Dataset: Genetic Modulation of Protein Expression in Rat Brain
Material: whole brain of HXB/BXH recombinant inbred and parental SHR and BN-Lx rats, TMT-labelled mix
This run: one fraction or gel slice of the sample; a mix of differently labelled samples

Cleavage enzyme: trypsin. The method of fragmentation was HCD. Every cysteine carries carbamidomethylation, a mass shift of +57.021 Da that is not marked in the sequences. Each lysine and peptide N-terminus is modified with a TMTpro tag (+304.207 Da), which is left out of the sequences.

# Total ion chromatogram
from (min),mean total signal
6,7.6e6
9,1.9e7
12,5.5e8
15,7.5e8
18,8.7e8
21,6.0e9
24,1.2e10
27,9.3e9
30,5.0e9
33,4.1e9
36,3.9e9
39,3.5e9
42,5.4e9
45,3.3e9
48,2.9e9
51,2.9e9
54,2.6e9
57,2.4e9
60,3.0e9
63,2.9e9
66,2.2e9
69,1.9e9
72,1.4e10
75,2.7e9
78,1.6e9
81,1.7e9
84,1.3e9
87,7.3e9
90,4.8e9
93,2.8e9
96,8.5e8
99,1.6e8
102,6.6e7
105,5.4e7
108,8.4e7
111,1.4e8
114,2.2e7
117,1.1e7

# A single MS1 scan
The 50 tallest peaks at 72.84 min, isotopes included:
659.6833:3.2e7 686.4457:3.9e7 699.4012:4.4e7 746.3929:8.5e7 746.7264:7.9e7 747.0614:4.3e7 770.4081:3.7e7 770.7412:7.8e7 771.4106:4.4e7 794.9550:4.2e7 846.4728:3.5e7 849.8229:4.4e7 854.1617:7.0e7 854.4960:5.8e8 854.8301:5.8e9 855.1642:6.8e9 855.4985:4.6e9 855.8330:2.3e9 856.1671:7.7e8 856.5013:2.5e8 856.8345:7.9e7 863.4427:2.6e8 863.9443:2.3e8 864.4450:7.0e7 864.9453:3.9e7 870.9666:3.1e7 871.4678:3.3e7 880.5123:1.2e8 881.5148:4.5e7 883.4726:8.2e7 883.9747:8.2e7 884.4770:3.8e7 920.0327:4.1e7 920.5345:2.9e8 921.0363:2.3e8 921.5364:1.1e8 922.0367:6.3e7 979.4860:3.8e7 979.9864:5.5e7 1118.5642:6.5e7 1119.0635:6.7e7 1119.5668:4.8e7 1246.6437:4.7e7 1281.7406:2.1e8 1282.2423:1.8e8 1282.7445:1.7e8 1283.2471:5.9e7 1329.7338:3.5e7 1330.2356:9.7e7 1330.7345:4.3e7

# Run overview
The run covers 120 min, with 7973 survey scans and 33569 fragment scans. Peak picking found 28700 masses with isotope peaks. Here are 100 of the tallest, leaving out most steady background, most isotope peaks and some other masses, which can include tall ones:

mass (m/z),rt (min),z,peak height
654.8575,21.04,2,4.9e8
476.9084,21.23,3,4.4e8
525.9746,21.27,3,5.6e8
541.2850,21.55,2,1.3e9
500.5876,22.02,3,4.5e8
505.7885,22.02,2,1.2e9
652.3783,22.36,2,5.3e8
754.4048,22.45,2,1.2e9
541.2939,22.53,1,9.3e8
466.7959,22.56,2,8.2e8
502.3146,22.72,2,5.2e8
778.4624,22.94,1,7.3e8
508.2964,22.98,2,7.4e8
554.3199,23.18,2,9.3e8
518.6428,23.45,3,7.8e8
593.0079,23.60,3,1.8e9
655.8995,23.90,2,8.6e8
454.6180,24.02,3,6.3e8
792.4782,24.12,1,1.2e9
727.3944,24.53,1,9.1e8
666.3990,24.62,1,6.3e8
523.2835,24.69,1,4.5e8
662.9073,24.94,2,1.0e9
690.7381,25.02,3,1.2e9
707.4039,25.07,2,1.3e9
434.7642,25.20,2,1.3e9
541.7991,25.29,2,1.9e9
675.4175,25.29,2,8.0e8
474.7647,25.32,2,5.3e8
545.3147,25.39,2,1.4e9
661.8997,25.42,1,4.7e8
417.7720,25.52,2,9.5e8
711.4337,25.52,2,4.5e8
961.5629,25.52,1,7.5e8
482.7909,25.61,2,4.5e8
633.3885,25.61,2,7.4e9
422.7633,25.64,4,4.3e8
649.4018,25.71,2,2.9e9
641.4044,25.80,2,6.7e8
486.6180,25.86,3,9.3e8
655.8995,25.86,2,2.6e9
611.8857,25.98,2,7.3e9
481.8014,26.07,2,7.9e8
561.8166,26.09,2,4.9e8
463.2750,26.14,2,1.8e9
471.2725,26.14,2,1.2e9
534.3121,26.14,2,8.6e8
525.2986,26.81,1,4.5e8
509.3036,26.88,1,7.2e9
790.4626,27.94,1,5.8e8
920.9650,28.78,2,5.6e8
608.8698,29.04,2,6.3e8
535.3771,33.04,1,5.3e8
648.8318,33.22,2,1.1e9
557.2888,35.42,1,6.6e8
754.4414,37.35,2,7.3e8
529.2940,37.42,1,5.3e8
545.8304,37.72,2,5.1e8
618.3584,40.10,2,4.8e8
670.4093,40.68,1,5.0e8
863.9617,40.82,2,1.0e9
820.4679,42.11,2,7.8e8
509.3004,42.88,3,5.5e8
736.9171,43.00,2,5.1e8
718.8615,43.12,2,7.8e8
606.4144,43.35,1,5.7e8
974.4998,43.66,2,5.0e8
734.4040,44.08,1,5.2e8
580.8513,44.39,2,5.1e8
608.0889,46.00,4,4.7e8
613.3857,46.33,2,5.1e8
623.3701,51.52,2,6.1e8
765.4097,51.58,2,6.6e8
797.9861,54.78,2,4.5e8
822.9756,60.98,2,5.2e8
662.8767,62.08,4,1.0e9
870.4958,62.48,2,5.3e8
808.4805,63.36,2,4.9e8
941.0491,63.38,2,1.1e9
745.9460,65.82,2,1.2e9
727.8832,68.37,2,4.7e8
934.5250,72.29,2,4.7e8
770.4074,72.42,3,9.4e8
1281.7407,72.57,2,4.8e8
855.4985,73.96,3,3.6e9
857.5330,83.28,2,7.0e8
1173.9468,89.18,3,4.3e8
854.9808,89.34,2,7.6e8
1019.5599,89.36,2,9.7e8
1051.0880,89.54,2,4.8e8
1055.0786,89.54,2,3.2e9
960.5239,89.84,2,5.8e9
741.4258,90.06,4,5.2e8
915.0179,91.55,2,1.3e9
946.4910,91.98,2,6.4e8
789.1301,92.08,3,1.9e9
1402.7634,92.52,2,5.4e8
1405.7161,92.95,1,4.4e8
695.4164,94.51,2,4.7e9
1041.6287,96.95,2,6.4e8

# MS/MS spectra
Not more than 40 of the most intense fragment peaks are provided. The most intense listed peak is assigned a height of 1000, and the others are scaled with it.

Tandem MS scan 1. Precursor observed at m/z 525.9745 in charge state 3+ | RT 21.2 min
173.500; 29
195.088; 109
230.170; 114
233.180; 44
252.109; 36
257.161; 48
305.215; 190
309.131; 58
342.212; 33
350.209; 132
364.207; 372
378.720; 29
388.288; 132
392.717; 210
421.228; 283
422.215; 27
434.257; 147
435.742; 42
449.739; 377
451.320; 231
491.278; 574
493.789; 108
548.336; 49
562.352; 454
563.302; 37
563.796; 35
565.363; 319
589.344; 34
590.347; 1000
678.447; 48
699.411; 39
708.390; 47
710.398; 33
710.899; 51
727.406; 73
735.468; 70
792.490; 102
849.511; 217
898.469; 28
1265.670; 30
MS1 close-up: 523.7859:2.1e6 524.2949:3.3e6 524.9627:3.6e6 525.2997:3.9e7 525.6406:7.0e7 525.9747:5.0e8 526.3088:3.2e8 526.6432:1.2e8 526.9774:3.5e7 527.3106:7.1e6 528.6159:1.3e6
Top hit: EGVHGGGLNK (firm)
Ions assigned: 590.35 b3 | 491.28 b2 | 562.35 a3 | 449.74 b7(2+) | 364.21 b4(2+) | 565.36 y2 | 421.23 b6(2+) | 451.32 y1 | 849.51 y6 | 392.72 b5(2+) | 305.22 cleaved tag | 434.26 b1 | 195.09 int. HG | 493.79 y7(2+) | 792.49 y5 | 727.41 b4 | 735.47 y4 | 309.13 int. HGGG | 548.34 y2-17 | 678.45 y3 | 699.41 a4 | 563.30 b9(2+) | 252.11 int. HGG | 898.47 b7

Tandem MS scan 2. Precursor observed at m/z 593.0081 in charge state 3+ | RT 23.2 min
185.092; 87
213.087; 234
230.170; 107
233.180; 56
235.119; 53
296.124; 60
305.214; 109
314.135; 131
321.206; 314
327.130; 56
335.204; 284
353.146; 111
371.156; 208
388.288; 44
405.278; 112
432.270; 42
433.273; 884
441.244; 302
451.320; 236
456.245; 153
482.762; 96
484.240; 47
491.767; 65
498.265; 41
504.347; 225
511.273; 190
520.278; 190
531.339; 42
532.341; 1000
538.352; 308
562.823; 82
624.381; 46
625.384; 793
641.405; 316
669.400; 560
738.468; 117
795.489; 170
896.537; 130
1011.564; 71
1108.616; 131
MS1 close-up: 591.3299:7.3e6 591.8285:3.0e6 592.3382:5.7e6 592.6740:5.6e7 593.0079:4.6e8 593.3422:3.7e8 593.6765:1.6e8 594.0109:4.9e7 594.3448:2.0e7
Top hit: QVHPDTGISSK (firm)
Ions assigned: 532.34 b2 | 433.27 b1 | 625.38 y3 | 669.40 b3 | 641.41 a3 | 538.35 y2 | 441.24 b5(2+) | 335.20 b3(2+) | 451.32 y1 | 213.09 int. PD | 504.35 a2 | 371.16 int. PDTG | 520.28 b7(2+) | 511.27 b7-18(2+) | 795.49 y5 | 314.14 int. PDT | 1108.62 y8 | 896.54 y6 | 738.47 y4 | 405.28 a1 | 305.21 cleaved tag | 482.76 b6-18(2+) | 185.09 int. PD-28 | 1011.56 y7 | 491.77 b6(2+) | 296.12 int. PDT-18 | 235.12 int. HP | 484.24 int. PDTGI

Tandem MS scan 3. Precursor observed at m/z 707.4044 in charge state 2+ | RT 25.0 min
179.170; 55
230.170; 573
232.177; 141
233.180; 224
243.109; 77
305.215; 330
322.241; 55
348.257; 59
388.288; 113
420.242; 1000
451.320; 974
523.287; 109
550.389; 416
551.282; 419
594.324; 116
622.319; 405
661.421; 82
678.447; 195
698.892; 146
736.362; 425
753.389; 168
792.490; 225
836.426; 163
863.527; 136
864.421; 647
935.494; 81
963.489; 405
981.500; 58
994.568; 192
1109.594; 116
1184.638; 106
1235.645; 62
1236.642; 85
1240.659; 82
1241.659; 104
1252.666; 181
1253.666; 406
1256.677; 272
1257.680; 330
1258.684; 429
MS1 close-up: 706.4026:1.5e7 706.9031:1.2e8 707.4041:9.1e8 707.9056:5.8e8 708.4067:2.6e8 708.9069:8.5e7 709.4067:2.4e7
Top hit: DMANQVK (firm)
Ions assigned: 420.24 b1 | 451.32 y1 | 864.42 b5 | 736.36 b4 | 551.28 b2 | 550.39 y2 | 963.49 b6 | 622.32 b3 | 305.22 cleaved tag | 792.49 y4 | 678.45 y3 | 994.57 y6 | 836.43 a5 | 698.89 prec-17(2+) | 863.53 y5 | 594.32 a3 | 523.29 a2 | 661.42 y3-17 | 935.49 a6 | 243.11 int. NQ

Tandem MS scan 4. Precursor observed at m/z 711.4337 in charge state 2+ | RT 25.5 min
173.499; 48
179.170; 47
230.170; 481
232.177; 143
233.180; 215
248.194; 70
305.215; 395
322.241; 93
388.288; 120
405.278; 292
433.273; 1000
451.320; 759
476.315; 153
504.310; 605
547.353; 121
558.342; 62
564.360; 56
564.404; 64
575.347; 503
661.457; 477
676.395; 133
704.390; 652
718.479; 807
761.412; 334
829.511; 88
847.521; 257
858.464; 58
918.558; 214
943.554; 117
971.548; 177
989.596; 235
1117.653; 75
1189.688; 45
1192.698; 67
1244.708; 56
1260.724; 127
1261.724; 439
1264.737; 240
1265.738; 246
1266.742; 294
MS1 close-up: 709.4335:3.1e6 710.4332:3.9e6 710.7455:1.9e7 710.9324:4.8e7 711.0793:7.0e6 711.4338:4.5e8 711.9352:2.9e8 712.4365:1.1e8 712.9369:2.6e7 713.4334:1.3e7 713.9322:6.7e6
Top hit: QAAEGPLK (firm)
Ions assigned: 433.27 b1 | 718.48 y4 | 451.32 y1 | 704.39 b4 | 504.31 b2 | 575.35 b3 | 661.46 y3 | 305.22 cleaved tag | 761.41 b5 | 405.28 a1 | 847.52 y5 | 989.60 y7 | 918.56 y6 | 971.55 b7 | 476.32 a2 | 676.40 a4 | 547.35 a3 | 943.55 a7 | 829.51 y5-18 | 564.40 y2 | 858.46 b6

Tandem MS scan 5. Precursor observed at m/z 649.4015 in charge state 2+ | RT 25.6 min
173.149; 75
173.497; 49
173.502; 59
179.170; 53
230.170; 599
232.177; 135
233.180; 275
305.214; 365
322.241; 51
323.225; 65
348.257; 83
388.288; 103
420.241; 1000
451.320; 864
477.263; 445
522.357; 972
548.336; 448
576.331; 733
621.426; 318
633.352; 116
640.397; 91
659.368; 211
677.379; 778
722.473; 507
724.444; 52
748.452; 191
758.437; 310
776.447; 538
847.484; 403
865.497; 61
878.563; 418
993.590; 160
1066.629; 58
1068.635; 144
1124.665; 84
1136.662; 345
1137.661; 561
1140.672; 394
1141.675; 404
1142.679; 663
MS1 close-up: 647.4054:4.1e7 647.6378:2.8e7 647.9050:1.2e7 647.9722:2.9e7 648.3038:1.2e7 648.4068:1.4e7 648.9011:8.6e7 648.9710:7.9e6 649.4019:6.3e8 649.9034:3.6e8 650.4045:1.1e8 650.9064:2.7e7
Top hit: DGVTVAK (firm)
Ions assigned: 420.24 b1 | 522.36 y2 | 451.32 y1 | 677.38 b4 | 576.33 b3 | 776.45 b5 | 722.47 y4 | 548.34 a3 | 477.26 b2 | 878.56 y6 | 847.48 b6 | 305.21 cleaved tag | 621.43 y3 | 758.44 b5-18 | 659.37 b4-18 | 748.45 a5 | 640.40 prec-18(2+)

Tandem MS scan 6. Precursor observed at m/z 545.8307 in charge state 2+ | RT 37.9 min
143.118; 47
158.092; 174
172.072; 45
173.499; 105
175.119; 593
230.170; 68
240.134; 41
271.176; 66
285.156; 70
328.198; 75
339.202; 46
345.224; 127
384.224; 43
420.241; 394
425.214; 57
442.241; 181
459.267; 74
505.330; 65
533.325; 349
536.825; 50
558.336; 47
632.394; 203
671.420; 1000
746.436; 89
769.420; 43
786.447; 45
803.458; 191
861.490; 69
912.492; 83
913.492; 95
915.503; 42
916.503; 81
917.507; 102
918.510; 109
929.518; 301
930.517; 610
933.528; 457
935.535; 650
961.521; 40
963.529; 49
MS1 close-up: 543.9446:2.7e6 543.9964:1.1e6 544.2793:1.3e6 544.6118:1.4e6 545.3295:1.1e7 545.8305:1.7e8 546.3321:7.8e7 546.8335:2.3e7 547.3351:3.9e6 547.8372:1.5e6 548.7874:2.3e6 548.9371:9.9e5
Top hit: DIVNGLR (firm)
Ions assigned: 671.42 y6 | 175.12 y1 | 420.24 b1 | 533.33 b2 | 632.39 b3 | 803.46 b5 | 442.24 y4-17 | 158.09 y1-17 | 345.22 y3 | 746.44 b4 | 328.20 y3-17 | 459.27 y4 | 285.16 int. NGL | 271.18 y2-17 | 505.33 a2 | 536.83 prec-18(2+) | 558.34 y5 | 172.07 int. NG | 384.22 int. IVNG

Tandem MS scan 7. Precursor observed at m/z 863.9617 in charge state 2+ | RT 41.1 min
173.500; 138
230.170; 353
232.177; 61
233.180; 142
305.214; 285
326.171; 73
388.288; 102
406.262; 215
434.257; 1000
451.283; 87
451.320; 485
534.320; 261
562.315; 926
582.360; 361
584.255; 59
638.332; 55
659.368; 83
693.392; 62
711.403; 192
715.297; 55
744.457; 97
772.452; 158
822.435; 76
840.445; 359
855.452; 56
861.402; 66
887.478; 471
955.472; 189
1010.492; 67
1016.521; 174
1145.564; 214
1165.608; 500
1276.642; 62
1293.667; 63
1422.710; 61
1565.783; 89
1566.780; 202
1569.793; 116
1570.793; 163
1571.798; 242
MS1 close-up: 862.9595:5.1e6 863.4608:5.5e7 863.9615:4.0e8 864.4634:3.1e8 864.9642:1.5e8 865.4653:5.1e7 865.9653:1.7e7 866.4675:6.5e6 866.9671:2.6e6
Top hit: EQPLDEEMK (firm)
Ions assigned: 434.26 b1 | 562.32 b2 | 1165.61 y7 | 451.32 y1 | 887.48 b5 | 582.36 y2 | 840.45 y4 | 305.21 cleaved tag | 534.32 a2 | 406.26 a1 | 1145.56 b7 | 711.40 y3 | 955.47 y5 | 1016.52 b6 | 772.45 b4 | 744.46 a4 | 659.37 b3 | 822.44 y4-18 | 326.17 int. PLD | 1293.67 y8 | 693.39 y3-18 | 1276.64 y8-17 | 584.26 int. PLDEE | 855.45 prec-17(2+) | 715.30 int. PLDEEM | 638.33 y8-18(2+)

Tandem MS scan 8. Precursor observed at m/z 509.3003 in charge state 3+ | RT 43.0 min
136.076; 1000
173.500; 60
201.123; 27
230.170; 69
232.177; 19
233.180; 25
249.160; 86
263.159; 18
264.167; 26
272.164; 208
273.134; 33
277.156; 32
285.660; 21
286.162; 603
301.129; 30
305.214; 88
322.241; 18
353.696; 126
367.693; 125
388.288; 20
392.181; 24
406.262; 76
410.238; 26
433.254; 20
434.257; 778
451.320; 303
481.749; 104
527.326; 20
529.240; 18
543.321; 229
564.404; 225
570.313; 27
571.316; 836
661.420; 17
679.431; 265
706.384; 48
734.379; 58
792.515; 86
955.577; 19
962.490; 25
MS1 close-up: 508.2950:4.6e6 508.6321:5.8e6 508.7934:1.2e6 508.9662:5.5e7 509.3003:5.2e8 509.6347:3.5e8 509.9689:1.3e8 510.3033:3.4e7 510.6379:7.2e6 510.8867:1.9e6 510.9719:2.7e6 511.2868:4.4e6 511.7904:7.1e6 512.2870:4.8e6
Top hit: EHYIDLK (firm)
Ions assigned: 136.08 Imm-Y | 571.32 b2 | 434.26 b1 | 286.16 b2(2+) | 451.32 y1 | 679.43 y3 | 543.32 a2 | 564.40 y2 | 367.69 b3(2+) | 481.75 b5(2+) | 305.21 cleaved tag | 792.52 y4 | 406.26 a1 | 734.38 b3 | 706.38 a3 | 273.13 int. HY-28 | 277.16 b2-18(2+) | 301.13 int. HY | 962.49 b5 | 392.18 int. YID | 955.58 y5 | 529.24 int. HYID | 661.42 y3-18

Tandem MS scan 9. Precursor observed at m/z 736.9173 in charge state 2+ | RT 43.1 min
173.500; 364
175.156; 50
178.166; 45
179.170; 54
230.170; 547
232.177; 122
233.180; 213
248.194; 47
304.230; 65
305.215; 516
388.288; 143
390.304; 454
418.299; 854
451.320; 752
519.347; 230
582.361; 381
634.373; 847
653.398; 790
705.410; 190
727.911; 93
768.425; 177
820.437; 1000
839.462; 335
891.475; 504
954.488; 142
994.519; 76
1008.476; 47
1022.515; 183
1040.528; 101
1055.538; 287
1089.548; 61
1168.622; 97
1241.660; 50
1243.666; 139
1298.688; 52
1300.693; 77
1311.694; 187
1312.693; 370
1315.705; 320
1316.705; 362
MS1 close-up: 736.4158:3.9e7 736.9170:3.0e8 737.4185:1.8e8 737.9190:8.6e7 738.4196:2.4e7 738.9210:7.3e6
Top hit: LTDADAMK (firm)
Ions assigned: 820.44 b5 | 418.30 b1 | 634.37 b3 | 653.40 y3 | 451.32 y1 | 305.22 cleaved tag | 891.48 b6 | 390.30 a1 | 582.36 y2 | 839.46 y5 | 1055.54 y7 | 519.35 b2 | 705.41 b4 | 1022.52 b7 | 768.43 y4 | 954.49 y6 | 727.91 prec-18(2+) | 994.52 a7

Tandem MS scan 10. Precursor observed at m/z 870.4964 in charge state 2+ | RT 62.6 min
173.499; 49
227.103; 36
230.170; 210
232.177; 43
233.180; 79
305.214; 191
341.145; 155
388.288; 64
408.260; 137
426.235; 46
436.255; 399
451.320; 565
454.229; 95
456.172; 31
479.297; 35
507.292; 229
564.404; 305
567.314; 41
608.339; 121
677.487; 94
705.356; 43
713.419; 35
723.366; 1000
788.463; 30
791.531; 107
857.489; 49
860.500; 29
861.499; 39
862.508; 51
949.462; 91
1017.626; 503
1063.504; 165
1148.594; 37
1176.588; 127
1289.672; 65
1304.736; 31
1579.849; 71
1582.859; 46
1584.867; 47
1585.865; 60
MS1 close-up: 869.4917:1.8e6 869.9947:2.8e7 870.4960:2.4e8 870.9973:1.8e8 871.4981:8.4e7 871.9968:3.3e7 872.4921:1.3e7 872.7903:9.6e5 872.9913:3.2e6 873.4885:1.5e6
Top hit: MATDPENIIK (firm)
Ions assigned: 723.37 b4 | 451.32 y1 | 1017.63 y6 | 436.26 b1 | 564.40 y2 | 507.29 b2 | 305.21 cleaved tag | 1063.50 b7 | 341.15 int. PEN | 408.26 a1 | 1176.59 b8 | 608.34 b3 | 791.53 y4 | 454.23 int. PENI | 677.49 y3 | 949.46 b6 | 1289.67 b9 | 705.36 b4-18 | 567.31 int. PENII | 1148.59 a8 | 227.10 int. PE | 479.30 a2 | 456.17 int. DPEN | 1304.74 y9

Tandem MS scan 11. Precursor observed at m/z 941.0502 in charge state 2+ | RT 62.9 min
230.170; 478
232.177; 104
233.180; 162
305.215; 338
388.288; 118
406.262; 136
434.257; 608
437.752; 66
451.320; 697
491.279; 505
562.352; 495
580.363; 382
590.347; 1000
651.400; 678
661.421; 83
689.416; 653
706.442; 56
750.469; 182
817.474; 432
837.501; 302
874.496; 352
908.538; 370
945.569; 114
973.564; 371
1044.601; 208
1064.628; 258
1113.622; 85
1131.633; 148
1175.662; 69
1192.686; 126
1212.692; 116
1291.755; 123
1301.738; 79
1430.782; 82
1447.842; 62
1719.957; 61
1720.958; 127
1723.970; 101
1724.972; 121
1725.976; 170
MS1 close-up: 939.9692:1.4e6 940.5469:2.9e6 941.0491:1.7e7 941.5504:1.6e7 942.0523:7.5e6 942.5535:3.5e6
Top hit: EGVVQGVASVAEK (firm)
Ions assigned: 590.35 b3 | 451.32 y1 | 651.40 y3 | 689.42 b4 | 434.26 b1 | 491.28 b2 | 562.35 a3 | 817.47 b5 | 580.36 y2 | 973.56 b7 | 908.54 y6 | 874.50 b6 | 305.22 cleaved tag | 837.50 y5 | 1064.63 y8 | 1044.60 b8 | 750.47 y4 | 1131.63 b9 | 406.26 a1 | 1192.69 y9 | 1291.76 y10 | 1212.69 b10-18 | 945.57 a7 | 1113.62 b9-18 | 661.42 a4 | 1430.78 b12 | 1301.74 b11 | 1175.66 y9-17 | 1447.84 y12

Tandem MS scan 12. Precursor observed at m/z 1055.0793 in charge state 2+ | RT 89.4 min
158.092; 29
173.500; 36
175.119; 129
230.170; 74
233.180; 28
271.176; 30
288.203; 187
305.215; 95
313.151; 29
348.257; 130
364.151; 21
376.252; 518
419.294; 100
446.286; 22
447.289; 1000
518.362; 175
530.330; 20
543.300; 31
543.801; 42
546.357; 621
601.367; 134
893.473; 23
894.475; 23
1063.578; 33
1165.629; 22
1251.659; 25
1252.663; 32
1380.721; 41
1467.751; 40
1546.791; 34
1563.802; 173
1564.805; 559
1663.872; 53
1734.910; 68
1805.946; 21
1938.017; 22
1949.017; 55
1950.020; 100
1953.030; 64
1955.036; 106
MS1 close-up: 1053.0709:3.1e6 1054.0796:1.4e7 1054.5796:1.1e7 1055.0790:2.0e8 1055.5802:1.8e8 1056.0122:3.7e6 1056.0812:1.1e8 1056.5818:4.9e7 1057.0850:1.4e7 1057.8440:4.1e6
Top hit: AAVPSGASTGIYEALELR (firm)
Ions assigned: 447.29 b2 | 546.36 b3 | 376.25 b1 | 288.20 y2 | 518.36 a3 | 1563.80 y15 | 601.37 y5 | 348.26 a1 | 175.12 y1 | 419.29 a2 | 305.22 cleaved tag | 1063.58 y9 | 1252.66 y11 13C | 271.18 y2-17 | 313.15 int. PSGA | 158.09 y1-17 | 1251.66 y11 | 894.48 y7 13C | 893.47 y7 | 364.15 int. YEA | 530.33 y4

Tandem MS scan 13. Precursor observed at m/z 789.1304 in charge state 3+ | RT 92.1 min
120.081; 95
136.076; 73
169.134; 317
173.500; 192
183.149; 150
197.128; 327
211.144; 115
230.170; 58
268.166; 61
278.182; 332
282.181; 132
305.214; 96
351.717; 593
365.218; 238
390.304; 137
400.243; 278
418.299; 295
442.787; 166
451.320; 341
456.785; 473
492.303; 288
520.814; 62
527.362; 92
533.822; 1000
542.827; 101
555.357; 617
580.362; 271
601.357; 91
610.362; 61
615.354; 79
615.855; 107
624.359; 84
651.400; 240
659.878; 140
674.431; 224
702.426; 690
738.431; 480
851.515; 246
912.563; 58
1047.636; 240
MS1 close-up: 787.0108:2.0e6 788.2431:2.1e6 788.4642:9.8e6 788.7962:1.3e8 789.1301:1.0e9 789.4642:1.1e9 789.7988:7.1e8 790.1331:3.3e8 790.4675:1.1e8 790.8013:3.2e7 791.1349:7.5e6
Top hit: IHFPLATYAPVISAEK (firm)
Ions assigned: 533.82 b7-18(2+) | 702.43 b3 | 555.36 b2 | 351.72 b3(2+) | 738.43 y4 | 456.79 b5(2+) | 451.32 y1 | 278.18 b2(2+) | 197.13 int. PV | 169.13 int. PV-28 | 418.30 b1 | 492.30 b6(2+) | 400.24 b4(2+) | 580.36 y2 | 851.52 y5 | 1047.64 y7 | 651.40 y3 | 674.43 a3 | 183.15 int. PL-28 | 659.88 b9(2+) | 390.30 a1 | 282.18 int. PLA | 211.14 int. PL | 615.86 b8-18(2+) 13C | 542.83 b7(2+) | 305.21 cleaved tag | 120.08 Imm-F | 527.36 a2 | 624.36 b8(2+) | 615.35 b8-18(2+) | 136.08 Imm-Y | 268.17 int. APV | 912.56 b5

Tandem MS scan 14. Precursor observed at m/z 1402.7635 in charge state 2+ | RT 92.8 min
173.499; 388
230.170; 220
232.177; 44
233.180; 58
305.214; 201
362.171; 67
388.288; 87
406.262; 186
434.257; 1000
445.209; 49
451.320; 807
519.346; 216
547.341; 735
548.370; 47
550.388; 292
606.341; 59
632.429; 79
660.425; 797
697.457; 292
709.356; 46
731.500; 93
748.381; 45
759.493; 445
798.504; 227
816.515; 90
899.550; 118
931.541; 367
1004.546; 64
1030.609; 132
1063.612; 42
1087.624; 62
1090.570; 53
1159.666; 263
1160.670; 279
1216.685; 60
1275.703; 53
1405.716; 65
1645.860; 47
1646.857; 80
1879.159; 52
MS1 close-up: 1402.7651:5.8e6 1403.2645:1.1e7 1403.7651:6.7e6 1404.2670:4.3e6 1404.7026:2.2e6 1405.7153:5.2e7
Top hit: EILVGDVGQTVDDPYTTFVK (firm)
Ions assigned: 434.26 b1 | 451.32 y1 | 660.43 b3 | 547.34 b2 | 759.49 b4 | 931.54 b6 | 550.39 y2 | 697.46 y3 | 1160.67 y7 13C | 1159.67 y7 | 798.50 y4 | 519.35 a2 | 305.21 cleaved tag | 406.26 a1 | 1030.61 b7 | 899.55 y5 | 731.50 a4 | 816.52 b5 | 1646.86 b13 13C | 632.43 a3 | 362.17 int. PYT | 1087.62 b8 | 1645.86 b13 | 709.36 int. PYTTFV

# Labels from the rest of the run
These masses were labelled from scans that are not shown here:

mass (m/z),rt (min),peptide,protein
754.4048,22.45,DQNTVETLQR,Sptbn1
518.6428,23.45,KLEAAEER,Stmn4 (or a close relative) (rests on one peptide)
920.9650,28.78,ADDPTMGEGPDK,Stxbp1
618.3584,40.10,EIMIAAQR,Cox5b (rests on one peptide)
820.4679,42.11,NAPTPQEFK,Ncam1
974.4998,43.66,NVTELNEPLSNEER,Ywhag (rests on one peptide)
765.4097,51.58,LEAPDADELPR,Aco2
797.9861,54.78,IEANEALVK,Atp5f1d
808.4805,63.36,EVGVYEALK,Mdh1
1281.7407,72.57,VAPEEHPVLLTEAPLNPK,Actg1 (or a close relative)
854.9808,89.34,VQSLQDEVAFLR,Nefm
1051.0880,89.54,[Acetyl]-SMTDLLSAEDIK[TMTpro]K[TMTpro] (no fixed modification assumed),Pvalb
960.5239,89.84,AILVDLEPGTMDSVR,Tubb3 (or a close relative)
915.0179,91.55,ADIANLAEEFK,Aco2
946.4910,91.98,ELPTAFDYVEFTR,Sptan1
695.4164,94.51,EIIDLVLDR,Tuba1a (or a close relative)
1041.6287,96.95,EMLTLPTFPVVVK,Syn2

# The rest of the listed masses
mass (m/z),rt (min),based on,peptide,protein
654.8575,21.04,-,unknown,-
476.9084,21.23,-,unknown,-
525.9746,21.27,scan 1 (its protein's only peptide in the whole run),EGVHGGGLNK,Pfn2 (rests on one peptide)
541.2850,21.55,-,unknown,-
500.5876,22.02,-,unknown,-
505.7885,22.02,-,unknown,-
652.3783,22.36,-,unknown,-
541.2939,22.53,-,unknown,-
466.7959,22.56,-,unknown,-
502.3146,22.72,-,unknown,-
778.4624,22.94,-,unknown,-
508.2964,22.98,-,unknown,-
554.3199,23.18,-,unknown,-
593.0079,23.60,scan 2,QVHPDTGISSK,Histone H2B type 1 (Q00715) (or a close relative)
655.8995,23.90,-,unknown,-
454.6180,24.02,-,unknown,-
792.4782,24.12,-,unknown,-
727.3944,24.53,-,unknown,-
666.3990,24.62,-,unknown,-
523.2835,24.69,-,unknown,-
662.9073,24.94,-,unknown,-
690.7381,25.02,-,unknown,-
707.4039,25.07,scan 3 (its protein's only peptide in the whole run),DMANQVK,Park7 (rests on one peptide)
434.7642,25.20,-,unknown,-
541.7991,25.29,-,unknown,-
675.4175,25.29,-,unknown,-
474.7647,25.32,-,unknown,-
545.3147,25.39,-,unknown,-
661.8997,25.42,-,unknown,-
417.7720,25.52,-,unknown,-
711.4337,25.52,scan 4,QAAEGPLK,Gapdh
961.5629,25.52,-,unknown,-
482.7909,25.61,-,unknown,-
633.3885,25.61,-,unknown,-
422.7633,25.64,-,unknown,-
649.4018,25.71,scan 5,DGVTVAK,Hspd1
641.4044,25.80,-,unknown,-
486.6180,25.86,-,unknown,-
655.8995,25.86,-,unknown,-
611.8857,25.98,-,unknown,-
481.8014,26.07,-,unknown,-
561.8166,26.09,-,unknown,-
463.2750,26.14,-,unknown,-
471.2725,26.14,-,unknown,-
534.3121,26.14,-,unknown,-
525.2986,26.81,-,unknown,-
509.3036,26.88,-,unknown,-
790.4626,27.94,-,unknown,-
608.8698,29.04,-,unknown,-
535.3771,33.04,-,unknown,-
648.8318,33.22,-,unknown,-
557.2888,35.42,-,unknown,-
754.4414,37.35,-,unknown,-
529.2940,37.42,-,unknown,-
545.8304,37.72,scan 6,DIVNGLR,Capzb
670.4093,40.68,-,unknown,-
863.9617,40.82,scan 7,EQPLDEEMK,Atp1a3
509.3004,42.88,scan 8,EHYIDLK,Nme1
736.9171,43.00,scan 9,LTDADAMK,Atp5f1a
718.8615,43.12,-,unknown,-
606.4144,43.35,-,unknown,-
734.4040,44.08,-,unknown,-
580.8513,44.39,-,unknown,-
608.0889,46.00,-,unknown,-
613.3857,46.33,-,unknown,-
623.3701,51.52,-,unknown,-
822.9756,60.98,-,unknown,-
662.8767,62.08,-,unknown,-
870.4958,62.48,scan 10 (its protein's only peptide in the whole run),MATDPENIIK,Syp (rests on one peptide)
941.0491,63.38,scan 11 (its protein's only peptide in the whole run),EGVVQGVASVAEK,Sncb (rests on one peptide)
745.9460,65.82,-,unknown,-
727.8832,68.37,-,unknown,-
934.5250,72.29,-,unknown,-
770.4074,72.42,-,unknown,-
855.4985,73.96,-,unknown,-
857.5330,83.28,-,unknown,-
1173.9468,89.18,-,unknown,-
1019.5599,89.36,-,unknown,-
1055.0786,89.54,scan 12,AAVPSGASTGIYEALELR,Eno1 (or a close relative)
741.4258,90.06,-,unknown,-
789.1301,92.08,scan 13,IHFPLATYAPVISAEK,Tuba1a (or a close relative)
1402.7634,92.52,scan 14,EILVGDVGQTVDDPYTTFVK,Cfl1
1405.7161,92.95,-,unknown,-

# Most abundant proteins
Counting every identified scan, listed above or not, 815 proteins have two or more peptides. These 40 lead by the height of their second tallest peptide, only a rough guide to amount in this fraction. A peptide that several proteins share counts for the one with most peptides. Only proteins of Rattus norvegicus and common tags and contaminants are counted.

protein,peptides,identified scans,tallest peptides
"Tubulin alpha-1A chain (Tuba1a, P68370) (or a close relative)",7,43,4.7e9 1.9e9 1.5e8
"Aconitate hydratase, mitochondrial (Aco2, Q9ER34)",4,18,1.3e9 6.6e8 2.8e8
"Neural cell adhesion molecule 1 (Ncam1, P13596)",4,21,7.8e8 6.2e8 1.7e8
"Malate dehydrogenase, cytoplasmic (Mdh1, O88989)",5,19,1.2e9 4.9e8 2.7e8
"Glyceraldehyde-3-phosphate dehydrogenase (Gapdh, P04797)",3,5,4.5e8 3.5e8 8.4e6
"60 kDa heat shock protein, mitochondrial (Hspd1, P63039)",7,64,2.9e9 3.3e8 1.8e8
"Sodium/potassium-transporting ATPase subunit alpha-1 (Atp1a1, P06685)",6,49,3.3e8 3.2e8 1.6e8
"Neurofilament medium polypeptide (Nefm, P12839)",7,45,7.6e8 2.7e8 2.0e8
"Vesicle-fusing ATPase (Nsf, Q9QUL6)",5,29,3.1e8 2.5e8 2.1e7
"Ras-related protein Rab-1A (Rab1A, Q6NYB7) (or a close relative)",3,9,3.0e8 2.5e8 1.7e8
"Spectrin alpha chain, non-erythrocytic 1 (Sptan1, P16086)",28,91,6.4e8 2.4e8 1.8e8
"Syntaxin-binding protein 1 (Stxbp1, P61765)",6,51,5.6e8 2.4e8 6.2e7
"L-lactate dehydrogenase A chain (Ldha, P04642)",2,13,2.5e8 2.3e8
"Alpha-enolase (Eno1, P04764)",4,18,3.2e9 2.1e8 4.5e6
"Dynamin-1 (Dnm1, P21575)",4,12,2.3e8 1.9e8 9.5e6
"Plasma membrane calcium-transporting ATPase 2 (Atp2b2, P11506)",6,18,2.7e8 1.8e8 1.4e8
"ATP synthase F(1) complex subunit alpha, mitochondrial (Atp5f1a, P15999)",5,28,5.1e8 1.7e8 2.9e7
"Syntaxin-1B (Stx1b, P61265)",4,26,8.5e8 1.6e8 2.6e7
"Aspartate aminotransferase, cytoplasmic (Got1, P13221)",4,12,3.4e8 1.6e8 2.1e6
"Actin, cytoplasmic 2 (Actg1, P63259)",6,74,5.8e9 1.5e8 6.7e7
"Synaptotagmin-2 (Syt2, P29101)",2,14,1.6e8 1.5e8
"Spectrin beta chain (Sptbn1, A6JQC5)",13,31,1.2e9 1.4e8 7.6e7
"Neurofilament heavy polypeptide (Nefh, P16884)",5,13,3.0e8 1.4e8 4.7e7
"Cytoplasmic dynein 1 heavy chain 1 (Dync1h1, P38650)",13,32,1.3e8 1.3e8 1.1e8
"Alpha-internexin (Ina, P23565)",5,20,1.7e8 1.1e8 4.9e7
"Nucleoside diphosphate kinase A (Nme1, Q05982)",2,9,5.5e8 1.1e8
"Microtubule-associated protein 1B (Map1b, P15205)",13,27,1.1e8 1.0e8 8.9e7
"Brevican core protein (Bcan, P55068)",6,24,3.7e8 1.0e8 5.6e7
"Transketolase (Tkt, P50137)",5,20,1.6e8 1.0e8 3.4e7
"Myelin basic protein (Mbp, P02688)",3,11,1.5e8 1.0e8 0
"Triosephosphate isomerase (Tpi1, P48500)",2,4,1.4e8 1.0e8
"Glutamate dehydrogenase 1, mitochondrial (Glud1, P10860)",3,34,2.1e8 9.4e7 5.1e7
"Transitional endoplasmic reticulum ATPase (Vcp, P46462)",5,15,1.4e8 9.4e7 2.9e7
"Secernin-1 (Scrn1, Q6AY84)",4,8,1.3e8 9.4e7 1.2e7
"Sodium/potassium-transporting ATPase subunit alpha-3 (Atp1a3, P06687)",4,54,1.0e9 9.3e7 4.5e7
"Serine/arginine-rich splicing factor 1 (Srsf1, A0A8I6GMR8)",3,10,1.0e8 9.3e7 4.3e7
"Dihydropyrimidinase-related protein 2 (Dpysl2, P47942)",3,14,1.2e8 9.1e7 2.0e6
"Microtubule-associated protein 2 (Map2, P15146)",9,16,1.1e8 9.0e7 5.2e6
"Heat shock protein HSP 90-alpha (Hsp90aa1, P82995)",7,17,3.6e8 8.8e7 1.0e7
"T-complex protein 1 subunit alpha (Tcp1, P28480)",3,5,1.1e8 8.7e7 8.7e6